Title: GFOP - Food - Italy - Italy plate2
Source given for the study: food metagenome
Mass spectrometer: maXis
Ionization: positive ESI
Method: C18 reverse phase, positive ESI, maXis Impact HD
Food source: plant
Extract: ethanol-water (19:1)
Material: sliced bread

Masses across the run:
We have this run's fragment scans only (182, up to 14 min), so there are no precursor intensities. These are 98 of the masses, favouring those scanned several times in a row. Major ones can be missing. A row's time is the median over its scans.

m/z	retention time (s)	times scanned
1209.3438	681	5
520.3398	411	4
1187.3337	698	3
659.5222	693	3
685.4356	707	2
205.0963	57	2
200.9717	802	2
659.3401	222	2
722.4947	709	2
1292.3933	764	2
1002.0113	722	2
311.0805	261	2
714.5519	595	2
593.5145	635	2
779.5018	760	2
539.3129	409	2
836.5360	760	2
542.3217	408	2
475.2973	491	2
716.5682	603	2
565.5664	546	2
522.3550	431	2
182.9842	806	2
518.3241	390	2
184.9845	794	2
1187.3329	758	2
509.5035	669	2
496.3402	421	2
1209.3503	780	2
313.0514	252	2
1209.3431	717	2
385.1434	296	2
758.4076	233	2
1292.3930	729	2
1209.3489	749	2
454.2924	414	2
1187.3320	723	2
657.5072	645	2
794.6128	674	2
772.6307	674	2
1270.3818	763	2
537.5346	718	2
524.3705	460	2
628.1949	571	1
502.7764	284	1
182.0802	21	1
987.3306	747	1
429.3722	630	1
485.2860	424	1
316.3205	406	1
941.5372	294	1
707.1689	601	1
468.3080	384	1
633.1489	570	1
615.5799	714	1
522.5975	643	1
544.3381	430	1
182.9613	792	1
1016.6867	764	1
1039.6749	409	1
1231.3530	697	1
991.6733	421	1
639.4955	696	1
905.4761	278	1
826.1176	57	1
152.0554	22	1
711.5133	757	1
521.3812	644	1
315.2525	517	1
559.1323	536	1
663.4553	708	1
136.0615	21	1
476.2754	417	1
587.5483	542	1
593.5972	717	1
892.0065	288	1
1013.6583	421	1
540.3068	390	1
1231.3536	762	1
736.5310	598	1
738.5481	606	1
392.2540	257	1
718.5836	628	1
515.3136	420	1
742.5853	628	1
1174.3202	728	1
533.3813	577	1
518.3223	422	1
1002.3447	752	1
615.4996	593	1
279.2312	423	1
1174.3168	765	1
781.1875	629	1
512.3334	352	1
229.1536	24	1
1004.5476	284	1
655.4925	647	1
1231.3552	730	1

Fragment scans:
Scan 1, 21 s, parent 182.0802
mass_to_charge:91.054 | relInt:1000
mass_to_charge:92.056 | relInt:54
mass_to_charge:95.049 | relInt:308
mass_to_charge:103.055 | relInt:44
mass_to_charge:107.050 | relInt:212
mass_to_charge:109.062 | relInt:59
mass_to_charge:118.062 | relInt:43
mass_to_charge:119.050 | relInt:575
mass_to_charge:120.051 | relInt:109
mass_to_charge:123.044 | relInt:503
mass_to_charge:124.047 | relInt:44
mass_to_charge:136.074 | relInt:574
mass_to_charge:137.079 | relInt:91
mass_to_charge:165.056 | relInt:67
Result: [M+H]+, C9H11NO3, NC(Cc1ccc(O)cc1)C(=O)O, Tyrosine [level 2]. (Carboxylic acids and derivatives).
Fragment ions: 136.074 C8H10NO+ tyrosine immonium | 123.044 C7H7O2+ | 119.050 C8H7O+ | 103.055 C8H7+ | 95.049 C6H7O+ (piece *c1ccc(O)cc1) | 91.054 C7H7+ benzyl/tropylium

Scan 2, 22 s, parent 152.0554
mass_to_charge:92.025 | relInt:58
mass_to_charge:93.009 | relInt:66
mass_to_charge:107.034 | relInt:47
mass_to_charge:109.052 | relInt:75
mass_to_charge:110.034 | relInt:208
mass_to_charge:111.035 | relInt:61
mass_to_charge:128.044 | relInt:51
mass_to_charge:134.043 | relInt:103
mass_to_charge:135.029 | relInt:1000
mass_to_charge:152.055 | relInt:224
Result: C5H5N5O, seen as [M+H]+. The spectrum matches guanine, Nc1nc(O)c2[nH]cnc2n1 (MSI level 2). The isomer Isoguanine (Nc1nc(=O)[nH]c2nc[nH]c12) fits about as well. Belongs to Organoheterocyclic compounds > Imidazopyrimidines.
Fragment ions: 152.055 C5H6N5O+ precursor | 135.029 C5H3N4O+ | 110.034 C4H4N3O+

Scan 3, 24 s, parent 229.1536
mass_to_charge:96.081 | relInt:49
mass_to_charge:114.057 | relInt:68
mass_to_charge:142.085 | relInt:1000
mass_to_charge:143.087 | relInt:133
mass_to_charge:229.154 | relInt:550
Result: Tentatively Tmap, CC(C(=O)N1CCCC1C(=O)[O-])[N+](C)(C)C (C11H21N2O3, [M]+). Confidence 0.68.
Fragment ions: 229.154 C11H21N2O3+ precursor | 142.085 C7H12NO2+ | 96.081 C6H10N+
Ranked candidates: Tmap, CC(C(=O)N1CCCC1C(=O)[O-])[N+](C)(C)C as [M]+: 68% | C[N+](C)(C)CCC(=O)N1CCCC1C(=O)O as [M]+ (in silico): 3% | not listed: 29%

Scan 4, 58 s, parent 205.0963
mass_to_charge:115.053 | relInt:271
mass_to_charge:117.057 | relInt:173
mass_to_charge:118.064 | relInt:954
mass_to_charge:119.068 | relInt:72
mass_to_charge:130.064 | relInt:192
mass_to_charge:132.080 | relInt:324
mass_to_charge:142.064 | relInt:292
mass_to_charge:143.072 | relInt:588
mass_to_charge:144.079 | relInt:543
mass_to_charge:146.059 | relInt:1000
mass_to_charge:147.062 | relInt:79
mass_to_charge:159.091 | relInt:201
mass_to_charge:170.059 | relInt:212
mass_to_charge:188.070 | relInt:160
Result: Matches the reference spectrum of Tryptophan. Formula C11H12N2O2, ion [M+H]+, structure c12ccccc1c(CC(N)C(=O)O)c[nH]2. (Organoheterocyclic compounds > Indoles and derivatives).
Fragment ions: 188.070 C11H10NO2+ | 170.059 C11H8NO+ | 159.091 C10H11N2+ tryptophan immonium | 146.059 C9H8NO+ | 144.079 C10H10N+ | 142.064 C10H8N+ | 132.080 C9H10N+ (piece *Cc1c[nH]c2ccccc12) | 130.064 C9H8N+ indolylmethyl (quinolinium) | 118.064 C8H8N+ (piece *c1c[nH]c2ccccc12) | 115.053 C9H7+

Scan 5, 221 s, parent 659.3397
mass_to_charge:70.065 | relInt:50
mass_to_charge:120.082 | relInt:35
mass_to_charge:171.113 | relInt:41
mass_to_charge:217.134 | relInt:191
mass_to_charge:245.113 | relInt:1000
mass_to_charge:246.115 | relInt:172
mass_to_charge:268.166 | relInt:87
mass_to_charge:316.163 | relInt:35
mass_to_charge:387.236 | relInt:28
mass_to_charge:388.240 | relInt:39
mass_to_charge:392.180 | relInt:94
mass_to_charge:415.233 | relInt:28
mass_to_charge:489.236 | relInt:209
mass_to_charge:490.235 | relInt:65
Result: [M+H]+ of C32H46N6O9; probably CC(NC(=O)C(N)C(C)C)C(=O)N1CCCC1C(=O)NC(Cc1ccccc1)C(=O)N1CCCC1C(=O)NC(CCC(=O)O)C(=O)O or a near isomer. Confidence 0.79. Likely class: Carboxylic acids and derivatives.
Fragment ions: 489.236 C29H33N2O5+ | 392.180 C19H26N3O6+ | 217.134 C13H17N2O+ | 171.113 C8H15N2O2+ | 70.065 C4H8N+

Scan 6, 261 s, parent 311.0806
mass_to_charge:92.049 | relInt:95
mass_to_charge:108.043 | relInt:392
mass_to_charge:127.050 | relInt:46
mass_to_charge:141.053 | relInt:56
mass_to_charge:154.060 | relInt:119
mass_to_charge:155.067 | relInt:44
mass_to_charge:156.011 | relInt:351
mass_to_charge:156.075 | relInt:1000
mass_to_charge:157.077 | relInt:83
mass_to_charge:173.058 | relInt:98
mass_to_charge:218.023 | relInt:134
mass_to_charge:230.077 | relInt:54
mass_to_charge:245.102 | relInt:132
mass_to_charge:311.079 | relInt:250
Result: [M+H]+ of C12H14N4O4S, probably Sulfadimethoxine, COc1cc(NS(=O)(=O)c2ccc(N)cc2)nc(OC)n1. Confidence 0.78. Likely class: Benzene and substituted derivatives.
Fragment ions: 311.079 C12H15N4O4S+ precursor | 245.102 C12H13N4O2+ | 218.023 C6H8N3O4S+ (piece *S(=O)(=O)Nc1cc(OC)nc(OC)n1) | 156.075 C6H10N3O2+ (piece *Nc1cc(OC)nc(OC)n1) | 156.011 C6H6NO2S+ (piece *S(=O)(=O)c1ccc(N)cc1) | 154.060 C6H8N3O2+ (piece *Nc1cc(OC)nc(OC)n1) | 127.050 C5H7N2O2+ | 108.043 C6H6NO+ | 92.049 C6H6N+ (piece *c1ccc(N)cc1)
Ranked candidates for C12H14N4O4S [M+H]+: Sulfadimethoxine, COc1cc(NS(=O)(=O)c2ccc(N)cc2)nc(OC)n1: 78% | sulphamoprine, COc1cc(OC)nc(NS(=O)(=O)c2ccc(N)cc2)n1: 9% | Sulfadoxine, COc1ncnc(NS(=O)(=O)c2ccc(N)cc2)c1OC: 5% | not listed: 8%

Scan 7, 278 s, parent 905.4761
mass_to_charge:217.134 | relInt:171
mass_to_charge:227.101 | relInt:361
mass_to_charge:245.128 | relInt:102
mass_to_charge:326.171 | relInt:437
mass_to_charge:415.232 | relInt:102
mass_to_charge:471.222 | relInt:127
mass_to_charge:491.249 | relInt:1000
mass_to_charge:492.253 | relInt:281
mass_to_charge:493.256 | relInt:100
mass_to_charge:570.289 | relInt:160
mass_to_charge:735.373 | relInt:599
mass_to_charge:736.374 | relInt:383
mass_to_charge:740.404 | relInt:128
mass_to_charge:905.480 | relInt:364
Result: [M+H]+ of C46H64N8O11; probably CC(NC(=O)C(N)C(C)C)C(=O)N1CCCC1C(=O)NC(Cc1ccccc1)C(=O)N1CCCC1C(=O)NC(CCC(=O)O)C(=O)NC(C(=O)NC(Cc1ccccc1)C(=O)O)C(C)C or a near isomer. Confidence 0.78. Likely class: Carboxylic acids and derivatives.
Fragment ions: 905.480 C46H65N8O11+ precursor | 245.128 C14H17N2O2+ | 217.134 C13H17N2O+

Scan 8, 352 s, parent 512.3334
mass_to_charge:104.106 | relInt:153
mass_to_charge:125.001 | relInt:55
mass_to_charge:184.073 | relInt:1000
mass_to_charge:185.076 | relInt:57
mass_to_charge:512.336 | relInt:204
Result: Tentatively the lipid LPC 16:0;O (C24H50NO8P, [M+H]+). Confidence 0.76.
Fragment ions: 512.336 C24H51NO8P+ precursor | 184.073 C5H15NO4P+ | 104.106 C5H14NO+

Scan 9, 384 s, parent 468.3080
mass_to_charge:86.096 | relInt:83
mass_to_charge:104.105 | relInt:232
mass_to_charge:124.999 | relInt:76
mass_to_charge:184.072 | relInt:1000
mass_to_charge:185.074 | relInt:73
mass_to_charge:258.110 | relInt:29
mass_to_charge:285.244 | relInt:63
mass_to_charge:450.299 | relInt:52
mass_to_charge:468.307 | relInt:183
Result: Lipid: LPC 14:0 (C22H46NO7P, [M+H]+).
Fragment ions: 468.307 C22H47NO7P+ precursor | 184.072 C5H15NO4P+ | 124.999 C2H6O4P+ | 104.105 C5H14NO+ | 86.096 C5H12N+

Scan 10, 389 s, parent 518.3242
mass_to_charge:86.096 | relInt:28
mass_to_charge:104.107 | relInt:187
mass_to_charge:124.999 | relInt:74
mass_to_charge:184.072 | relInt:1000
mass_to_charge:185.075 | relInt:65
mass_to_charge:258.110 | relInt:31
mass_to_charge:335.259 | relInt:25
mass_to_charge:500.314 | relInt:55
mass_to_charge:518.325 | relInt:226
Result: Level 3: LPC 18:3 | C26H48NO7P | [M+H]+.
Fragment ions: 518.325 C26H49NO7P+ precursor | 500.314 C26H47NO6P+ | 184.072 C5H15NO4P+ | 124.999 C2H6O4P+ | 104.107 C5H14NO+

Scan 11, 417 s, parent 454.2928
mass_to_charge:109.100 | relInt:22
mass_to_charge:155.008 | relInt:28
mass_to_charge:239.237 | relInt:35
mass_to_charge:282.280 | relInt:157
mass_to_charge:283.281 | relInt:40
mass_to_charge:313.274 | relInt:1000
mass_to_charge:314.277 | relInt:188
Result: LPE 16:0, C21H44NO7P, [M+H]+; lysophosphatidylethanolamine by its class-specific fragments.
Fragment ions: 313.274 C19H37O3+ | 282.280 C18H36NO+

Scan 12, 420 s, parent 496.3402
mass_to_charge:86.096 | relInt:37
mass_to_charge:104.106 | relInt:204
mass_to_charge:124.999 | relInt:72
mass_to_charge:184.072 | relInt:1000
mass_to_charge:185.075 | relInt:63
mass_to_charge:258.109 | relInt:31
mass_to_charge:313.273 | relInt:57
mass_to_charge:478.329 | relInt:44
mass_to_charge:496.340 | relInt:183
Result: [M+H]+ of LPC 16:0, C24H50NO7P (rule-based lipid annotation).
Fragment ions: 496.340 C24H51NO7P+ precursor | 478.329 C24H49NO6P+ | 313.273 C19H37O3+ | 184.072 C5H15NO4P+ | 124.999 C2H6O4P+ | 104.106 C5H14NO+

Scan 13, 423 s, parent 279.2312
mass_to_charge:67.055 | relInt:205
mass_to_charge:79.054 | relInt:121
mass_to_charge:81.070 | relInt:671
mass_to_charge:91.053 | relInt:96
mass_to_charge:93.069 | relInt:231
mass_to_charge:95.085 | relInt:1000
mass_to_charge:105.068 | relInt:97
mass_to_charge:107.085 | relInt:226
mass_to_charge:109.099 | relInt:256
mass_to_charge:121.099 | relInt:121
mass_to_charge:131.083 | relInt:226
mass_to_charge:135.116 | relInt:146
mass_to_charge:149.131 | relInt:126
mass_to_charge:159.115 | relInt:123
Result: Probably FA 18:3, C18H30O2, as [M+H]+. Confidence 0.81.
Fragment ions: 149.131 C11H17+ | 135.116 C10H15+ | 121.099 C9H13+ | 109.099 C8H13+ | 107.085 C8H11+ | 105.068 C8H9+ | 95.085 C7H11+ | 93.069 C7H9+ | 91.053 C7H7+ | 81.070 C6H9+ | 79.054 C6H7+ | 67.055 C5H7+

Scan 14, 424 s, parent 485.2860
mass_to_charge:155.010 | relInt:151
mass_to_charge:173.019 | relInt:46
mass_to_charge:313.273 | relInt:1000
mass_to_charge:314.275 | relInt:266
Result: Probably LPG 16:0, C22H45O9P, as [M+H]+. Confidence 0.89.
Fragment ions: 313.273 C19H37O3+ | 173.019 C3H10O6P+ | 155.010 C3H8O5P+

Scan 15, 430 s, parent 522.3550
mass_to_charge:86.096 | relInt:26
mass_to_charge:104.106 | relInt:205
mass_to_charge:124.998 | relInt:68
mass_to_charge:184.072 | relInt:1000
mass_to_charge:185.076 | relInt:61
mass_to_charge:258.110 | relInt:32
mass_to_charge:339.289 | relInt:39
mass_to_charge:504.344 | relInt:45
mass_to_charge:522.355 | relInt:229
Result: Level 3: LPC 18:1 | C26H52NO7P | [M+H]+. The chain is known only by its carbons and double bonds.
Fragment ions: 522.355 C26H53NO7P+ precursor | 504.344 C26H51NO6P+ | 184.072 C5H15NO4P+ | 124.998 C2H6O4P+ | 104.106 C5H14NO+

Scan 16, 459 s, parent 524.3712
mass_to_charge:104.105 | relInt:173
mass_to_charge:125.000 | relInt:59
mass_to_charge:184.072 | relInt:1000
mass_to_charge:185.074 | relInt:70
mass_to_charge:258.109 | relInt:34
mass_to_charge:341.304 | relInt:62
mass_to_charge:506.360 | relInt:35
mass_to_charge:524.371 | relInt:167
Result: Fragments are those of a lysophosphatidylcholine. Mass fits LPC 18:0, C26H54NO7P, as [M+H]+.
Fragment ions: 524.371 C26H55NO7P+ precursor | 341.304 C21H41O3+ | 184.072 C5H15NO4P+ | 125.000 C2H6O4P+ | 104.105 C5H14NO+

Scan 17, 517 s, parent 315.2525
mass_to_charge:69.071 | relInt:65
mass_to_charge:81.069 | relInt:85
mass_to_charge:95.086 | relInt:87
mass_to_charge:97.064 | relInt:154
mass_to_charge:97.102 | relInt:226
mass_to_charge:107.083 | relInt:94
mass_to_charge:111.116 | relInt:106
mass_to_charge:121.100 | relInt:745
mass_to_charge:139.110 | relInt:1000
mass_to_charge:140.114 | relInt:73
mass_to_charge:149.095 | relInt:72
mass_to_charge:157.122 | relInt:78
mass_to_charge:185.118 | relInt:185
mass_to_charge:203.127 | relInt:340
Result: Level 2: Dibutyl sebacate | C18H34O4 | [M+H]+ | CCCCOC(=O)CCCCCCCCC(=O)OCCCC. Class: Lipids and lipid-like molecules > Fatty Acyls.
Fragment ions: 203.127 C10H19O4+ | 157.122 C9H17O2+ (piece *CCCCC(=O)OCCCC) | 149.095 C10H13O+ | 139.110 C9H15O+ | 121.100 C9H13+ | 111.116 C8H15+ | 97.064 C6H9O+ | 81.069 C6H9+

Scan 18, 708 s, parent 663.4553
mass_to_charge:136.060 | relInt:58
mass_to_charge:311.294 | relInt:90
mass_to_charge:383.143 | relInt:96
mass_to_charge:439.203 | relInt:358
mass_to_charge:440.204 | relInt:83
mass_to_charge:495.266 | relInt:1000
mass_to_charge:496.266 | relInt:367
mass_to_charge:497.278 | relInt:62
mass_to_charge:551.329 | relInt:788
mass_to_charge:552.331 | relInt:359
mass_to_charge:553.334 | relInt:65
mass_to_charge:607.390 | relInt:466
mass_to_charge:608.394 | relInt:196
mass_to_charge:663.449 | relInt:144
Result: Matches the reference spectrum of Tris(2,4-di-tert-butylphenyl)phosphate. Formula C42H63O4P, ion [M+H]+, structure c1(C(C)(C)C)ccc(OP(=O)(Oc2ccc(C(C)(C)C)cc2C(C)(C)C)Oc2ccc(C(C)(C)C)cc2C(C)(C)C)c(C(C)(C)C)c1. Belongs to Organic acids and derivatives / Organic phosphoric acids and derivatives.
Fragment ions: 663.449 C42H64O4P+ precursor | 607.390 C38H56O4P+ | 551.329 C34H48O4P+ | 497.278 C30H42O4P+ | 495.266 C30H40O4P+ | 439.203 C26H32O4P+

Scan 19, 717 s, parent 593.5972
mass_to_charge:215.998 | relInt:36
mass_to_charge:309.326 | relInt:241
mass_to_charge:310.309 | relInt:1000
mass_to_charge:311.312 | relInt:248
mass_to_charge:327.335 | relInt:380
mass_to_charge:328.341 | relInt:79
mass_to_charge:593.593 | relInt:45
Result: [M+H]+ of C38H76N2O2; probably CCCCCCCCCCCCCCCCCC(=O)NCCNC(=O)CCCCCCCCCCCCCCCCC or a near isomer. Confidence 0.75. Likely class: Fatty Acyls.
Fragment ions: 593.593 C38H77N2O2+ precursor | 327.335 C20H43N2O+ | 310.309 C20H40NO+ | 309.326 C20H41N2+

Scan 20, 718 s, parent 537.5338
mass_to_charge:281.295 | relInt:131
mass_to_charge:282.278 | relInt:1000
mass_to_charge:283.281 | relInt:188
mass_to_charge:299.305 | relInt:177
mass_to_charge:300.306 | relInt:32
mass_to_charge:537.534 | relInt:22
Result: Tentatively N-[2-(hexadecanoylamino)ethyl]hexadecanamide, CCCCCCCCCCCCCCCC(=O)NCCNC(=O)CCCCCCCCCCCCCCC or a related isomer (C34H68N2O2, [M+H]+). Confidence 0.68. Likely class: Fatty Acyls.
Fragment ions: 537.534 C34H69N2O2+ precursor | 299.305 C18H39N2O+ | 282.278 C18H36NO+ | 281.295 C18H37N2+

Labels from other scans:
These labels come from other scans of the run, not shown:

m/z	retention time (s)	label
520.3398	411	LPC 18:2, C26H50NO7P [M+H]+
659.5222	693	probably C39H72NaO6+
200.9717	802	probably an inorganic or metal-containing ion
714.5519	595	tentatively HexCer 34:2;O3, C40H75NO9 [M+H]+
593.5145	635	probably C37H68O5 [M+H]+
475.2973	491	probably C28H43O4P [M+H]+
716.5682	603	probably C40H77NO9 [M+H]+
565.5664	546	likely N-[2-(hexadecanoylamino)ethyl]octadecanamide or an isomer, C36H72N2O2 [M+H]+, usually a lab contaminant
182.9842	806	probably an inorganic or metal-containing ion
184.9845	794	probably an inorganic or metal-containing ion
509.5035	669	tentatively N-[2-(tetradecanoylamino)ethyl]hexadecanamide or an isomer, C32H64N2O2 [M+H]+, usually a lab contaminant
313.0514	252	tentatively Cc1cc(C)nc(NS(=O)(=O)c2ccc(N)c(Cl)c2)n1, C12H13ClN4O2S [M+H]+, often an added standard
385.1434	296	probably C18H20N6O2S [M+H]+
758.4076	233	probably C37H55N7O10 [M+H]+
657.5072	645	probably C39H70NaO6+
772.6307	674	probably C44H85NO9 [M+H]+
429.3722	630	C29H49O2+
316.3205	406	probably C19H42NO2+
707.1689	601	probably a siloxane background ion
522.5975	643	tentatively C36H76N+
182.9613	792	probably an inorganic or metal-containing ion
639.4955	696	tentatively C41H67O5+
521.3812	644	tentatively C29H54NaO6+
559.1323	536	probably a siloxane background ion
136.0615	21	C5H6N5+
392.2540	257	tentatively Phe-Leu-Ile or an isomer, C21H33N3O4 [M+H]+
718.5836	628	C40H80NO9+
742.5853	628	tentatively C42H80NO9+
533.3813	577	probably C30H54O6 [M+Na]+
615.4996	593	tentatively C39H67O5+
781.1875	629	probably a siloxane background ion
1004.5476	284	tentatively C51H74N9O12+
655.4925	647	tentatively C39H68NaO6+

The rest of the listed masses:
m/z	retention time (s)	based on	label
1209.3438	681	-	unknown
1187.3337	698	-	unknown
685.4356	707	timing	probably [M+Na]+ of the molecule that gives 663.4553 (putatively Tris(2,4-di-tert-butylphenyl)phosphate), usually a lab contaminant
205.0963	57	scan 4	putatively Tryptophan, C11H12N2O2 [M+H]+
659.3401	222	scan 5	likely CC(NC(=O)C(N)C(C)C)C(=O)N1CCCC1C(=O)NC(Cc1ccccc1)C(=O)N1CCCC1C(=O)NC(CCC(=O)O)C(=O)O or an isomer, C32H46N6O9 [M+H]+
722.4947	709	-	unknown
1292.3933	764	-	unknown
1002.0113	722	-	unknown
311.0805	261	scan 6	likely Sulfadimethoxine, C12H14N4O4S [M+H]+, often an added standard
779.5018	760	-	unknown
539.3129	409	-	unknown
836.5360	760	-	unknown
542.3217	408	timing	probably [M+Na]+ of the molecule that gives 520.3398 (LPC 18:2)
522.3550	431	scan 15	LPC 18:1, C26H52NO7P [M+H]+
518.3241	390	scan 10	LPC 18:3, C26H48NO7P [M+H]+
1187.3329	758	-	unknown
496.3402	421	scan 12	LPC 16:0, C24H50NO7P [M+H]+
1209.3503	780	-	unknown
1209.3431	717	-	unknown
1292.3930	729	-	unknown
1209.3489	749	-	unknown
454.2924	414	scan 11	LPE 16:0, C21H44NO7P [M+H]+
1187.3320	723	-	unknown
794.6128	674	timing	probably [M+Na]+ of the molecule that gives 772.6307 (C44H85NO9)
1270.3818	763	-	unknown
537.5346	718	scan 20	tentatively N-[2-(hexadecanoylamino)ethyl]hexadecanamide or an isomer, C34H68N2O2 [M+H]+, usually a lab contaminant
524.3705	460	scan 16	LPC 18:0, C26H54NO7P [M+H]+
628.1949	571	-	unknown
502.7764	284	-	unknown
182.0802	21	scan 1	putatively Tyrosine, C9H11NO3 [M+H]+
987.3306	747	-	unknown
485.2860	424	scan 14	likely LPG 16:0, C22H45O9P [M+H]+
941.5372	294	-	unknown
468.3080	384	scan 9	LPC 14:0, C22H46NO7P [M+H]+
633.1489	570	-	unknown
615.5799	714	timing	probably [M+Na]+ of the molecule that gives 593.5972 (C38H76N2O2), usually a lab contaminant
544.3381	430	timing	probably [M+Na]+ of the molecule that gives 522.3550 (LPC 18:1)
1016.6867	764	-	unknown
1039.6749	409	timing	probably [2M+H]+ of the molecule that gives 520.3398 (LPC 18:2)
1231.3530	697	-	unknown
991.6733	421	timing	probably [2M+H]+ of the molecule that gives 496.3402 (LPC 16:0)
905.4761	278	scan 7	likely CC(NC(=O)C(N)C(C)C)C(=O)N1CCCC1C(=O)NC(Cc1ccccc1)C(=O)N1CCCC1C(=O)NC(CCC(=O)O)C(=O)NC(C(=O)NC(Cc1ccccc1)C(=O)O)C(C)C or an isomer, C46H64N8O11 [M+H]+
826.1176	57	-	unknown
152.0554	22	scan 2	putatively guanine or an isomer, C5H5N5O [M+H]+
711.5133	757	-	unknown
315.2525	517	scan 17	putatively Dibutyl sebacate, C18H34O4 [M+H]+, usually a lab contaminant
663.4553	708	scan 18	putatively Tris(2,4-di-tert-butylphenyl)phosphate, C42H63O4P [M+H]+, usually a lab contaminant
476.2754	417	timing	probably [M+Na]+ of the molecule that gives 454.2924 (LPE 16:0)
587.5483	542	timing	probably [M+Na]+ of the molecule that gives 565.5664 (likely N-[2-(hexadecanoylamino)ethyl]octadecanamide or an isomer), usually a lab contaminant
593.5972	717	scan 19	likely CCCCCCCCCCCCCCCCCC(=O)NCCNC(=O)CCCCCCCCCCCCCCCCC or an isomer, C38H76N2O2 [M+H]+, usually a lab contaminant
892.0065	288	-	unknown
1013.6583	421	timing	probably [2M+Na]+ of the molecule that gives 496.3402 (LPC 16:0)
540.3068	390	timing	probably [M+Na]+ of the molecule that gives 518.3241 (LPC 18:3)
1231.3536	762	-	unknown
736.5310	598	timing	probably [M+Na]+ of the molecule that gives 714.5519 (tentatively HexCer 34:2;O3)
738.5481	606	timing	probably [M+Na]+ of the molecule that gives 716.5682 (C40H77NO9)
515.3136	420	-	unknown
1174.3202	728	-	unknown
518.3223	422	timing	probably [M+Na]+ of the molecule that gives 496.3402 (LPC 16:0)
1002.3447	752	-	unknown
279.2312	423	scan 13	likely FA 18:3, C18H30O2 [M+H]+
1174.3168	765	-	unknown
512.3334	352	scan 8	tentatively LPC 16:0;O, C24H50NO8P [M+H]+
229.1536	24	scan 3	tentatively Tmap, C11H21N2O3 [M]+
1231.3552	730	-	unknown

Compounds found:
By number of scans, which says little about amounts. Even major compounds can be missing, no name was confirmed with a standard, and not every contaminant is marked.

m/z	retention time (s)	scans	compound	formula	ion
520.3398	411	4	LPC 18:2	C26H50NO7P	[M+H]+
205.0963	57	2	putatively Tryptophan	C11H12N2O2	[M+H]+
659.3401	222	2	likely CC(NC(=O)C(N)C(C)C)C(=O)N1CCCC1C(=O)NC(Cc1ccccc1)C(=O)N1CCCC1C(=O)NC(CCC(=O)O)C(=O)O or an isomer	C32H46N6O9	[M+H]+
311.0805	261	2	likely Sulfadimethoxine, often an added standard	C12H14N4O4S	[M+H]+
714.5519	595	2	tentatively HexCer 34:2;O3	C40H75NO9	[M+H]+
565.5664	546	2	likely N-[2-(hexadecanoylamino)ethyl]octadecanamide or an isomer, usually a lab contaminant	C36H72N2O2	[M+H]+
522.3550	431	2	LPC 18:1	C26H52NO7P	[M+H]+
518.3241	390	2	LPC 18:3	C26H48NO7P	[M+H]+
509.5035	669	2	tentatively N-[2-(tetradecanoylamino)ethyl]hexadecanamide or an isomer, usually a lab contaminant	C32H64N2O2	[M+H]+
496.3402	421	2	LPC 16:0	C24H50NO7P	[M+H]+
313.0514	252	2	tentatively Cc1cc(C)nc(NS(=O)(=O)c2ccc(N)c(Cl)c2)n1, often an added standard	C12H13ClN4O2S	[M+H]+
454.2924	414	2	LPE 16:0	C21H44NO7P	[M+H]+
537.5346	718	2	tentatively N-[2-(hexadecanoylamino)ethyl]hexadecanamide or an isomer, usually a lab contaminant	C34H68N2O2	[M+H]+
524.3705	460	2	LPC 18:0	C26H54NO7P	[M+H]+
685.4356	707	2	putatively Tris(2,4-di-tert-butylphenyl)phosphate, usually a lab contaminant	C42H63O4P	probably [M+Na]+
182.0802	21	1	putatively Tyrosine	C9H11NO3	[M+H]+
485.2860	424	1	likely LPG 16:0	C22H45O9P	[M+H]+
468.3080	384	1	LPC 14:0	C22H46NO7P	[M+H]+
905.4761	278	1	likely CC(NC(=O)C(N)C(C)C)C(=O)N1CCCC1C(=O)NC(Cc1ccccc1)C(=O)N1CCCC1C(=O)NC(CCC(=O)O)C(=O)NC(C(=O)NC(Cc1ccccc1)C(=O)O)C(C)C or an isomer	C46H64N8O11	[M+H]+
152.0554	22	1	putatively guanine or an isomer	C5H5N5O	[M+H]+
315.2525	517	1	putatively Dibutyl sebacate, usually a lab contaminant	C18H34O4	[M+H]+
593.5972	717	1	likely CCCCCCCCCCCCCCCCCC(=O)NCCNC(=O)CCCCCCCCCCCCCCCCC or an isomer, usually a lab contaminant	C38H76N2O2	[M+H]+
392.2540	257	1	tentatively Phe-Leu-Ile or an isomer	C21H33N3O4	[M+H]+
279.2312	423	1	likely FA 18:3	C18H30O2	[M+H]+
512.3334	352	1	tentatively LPC 16:0;O	C24H50NO8P	[M+H]+
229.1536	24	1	tentatively Tmap	C11H21N2O3	[M]+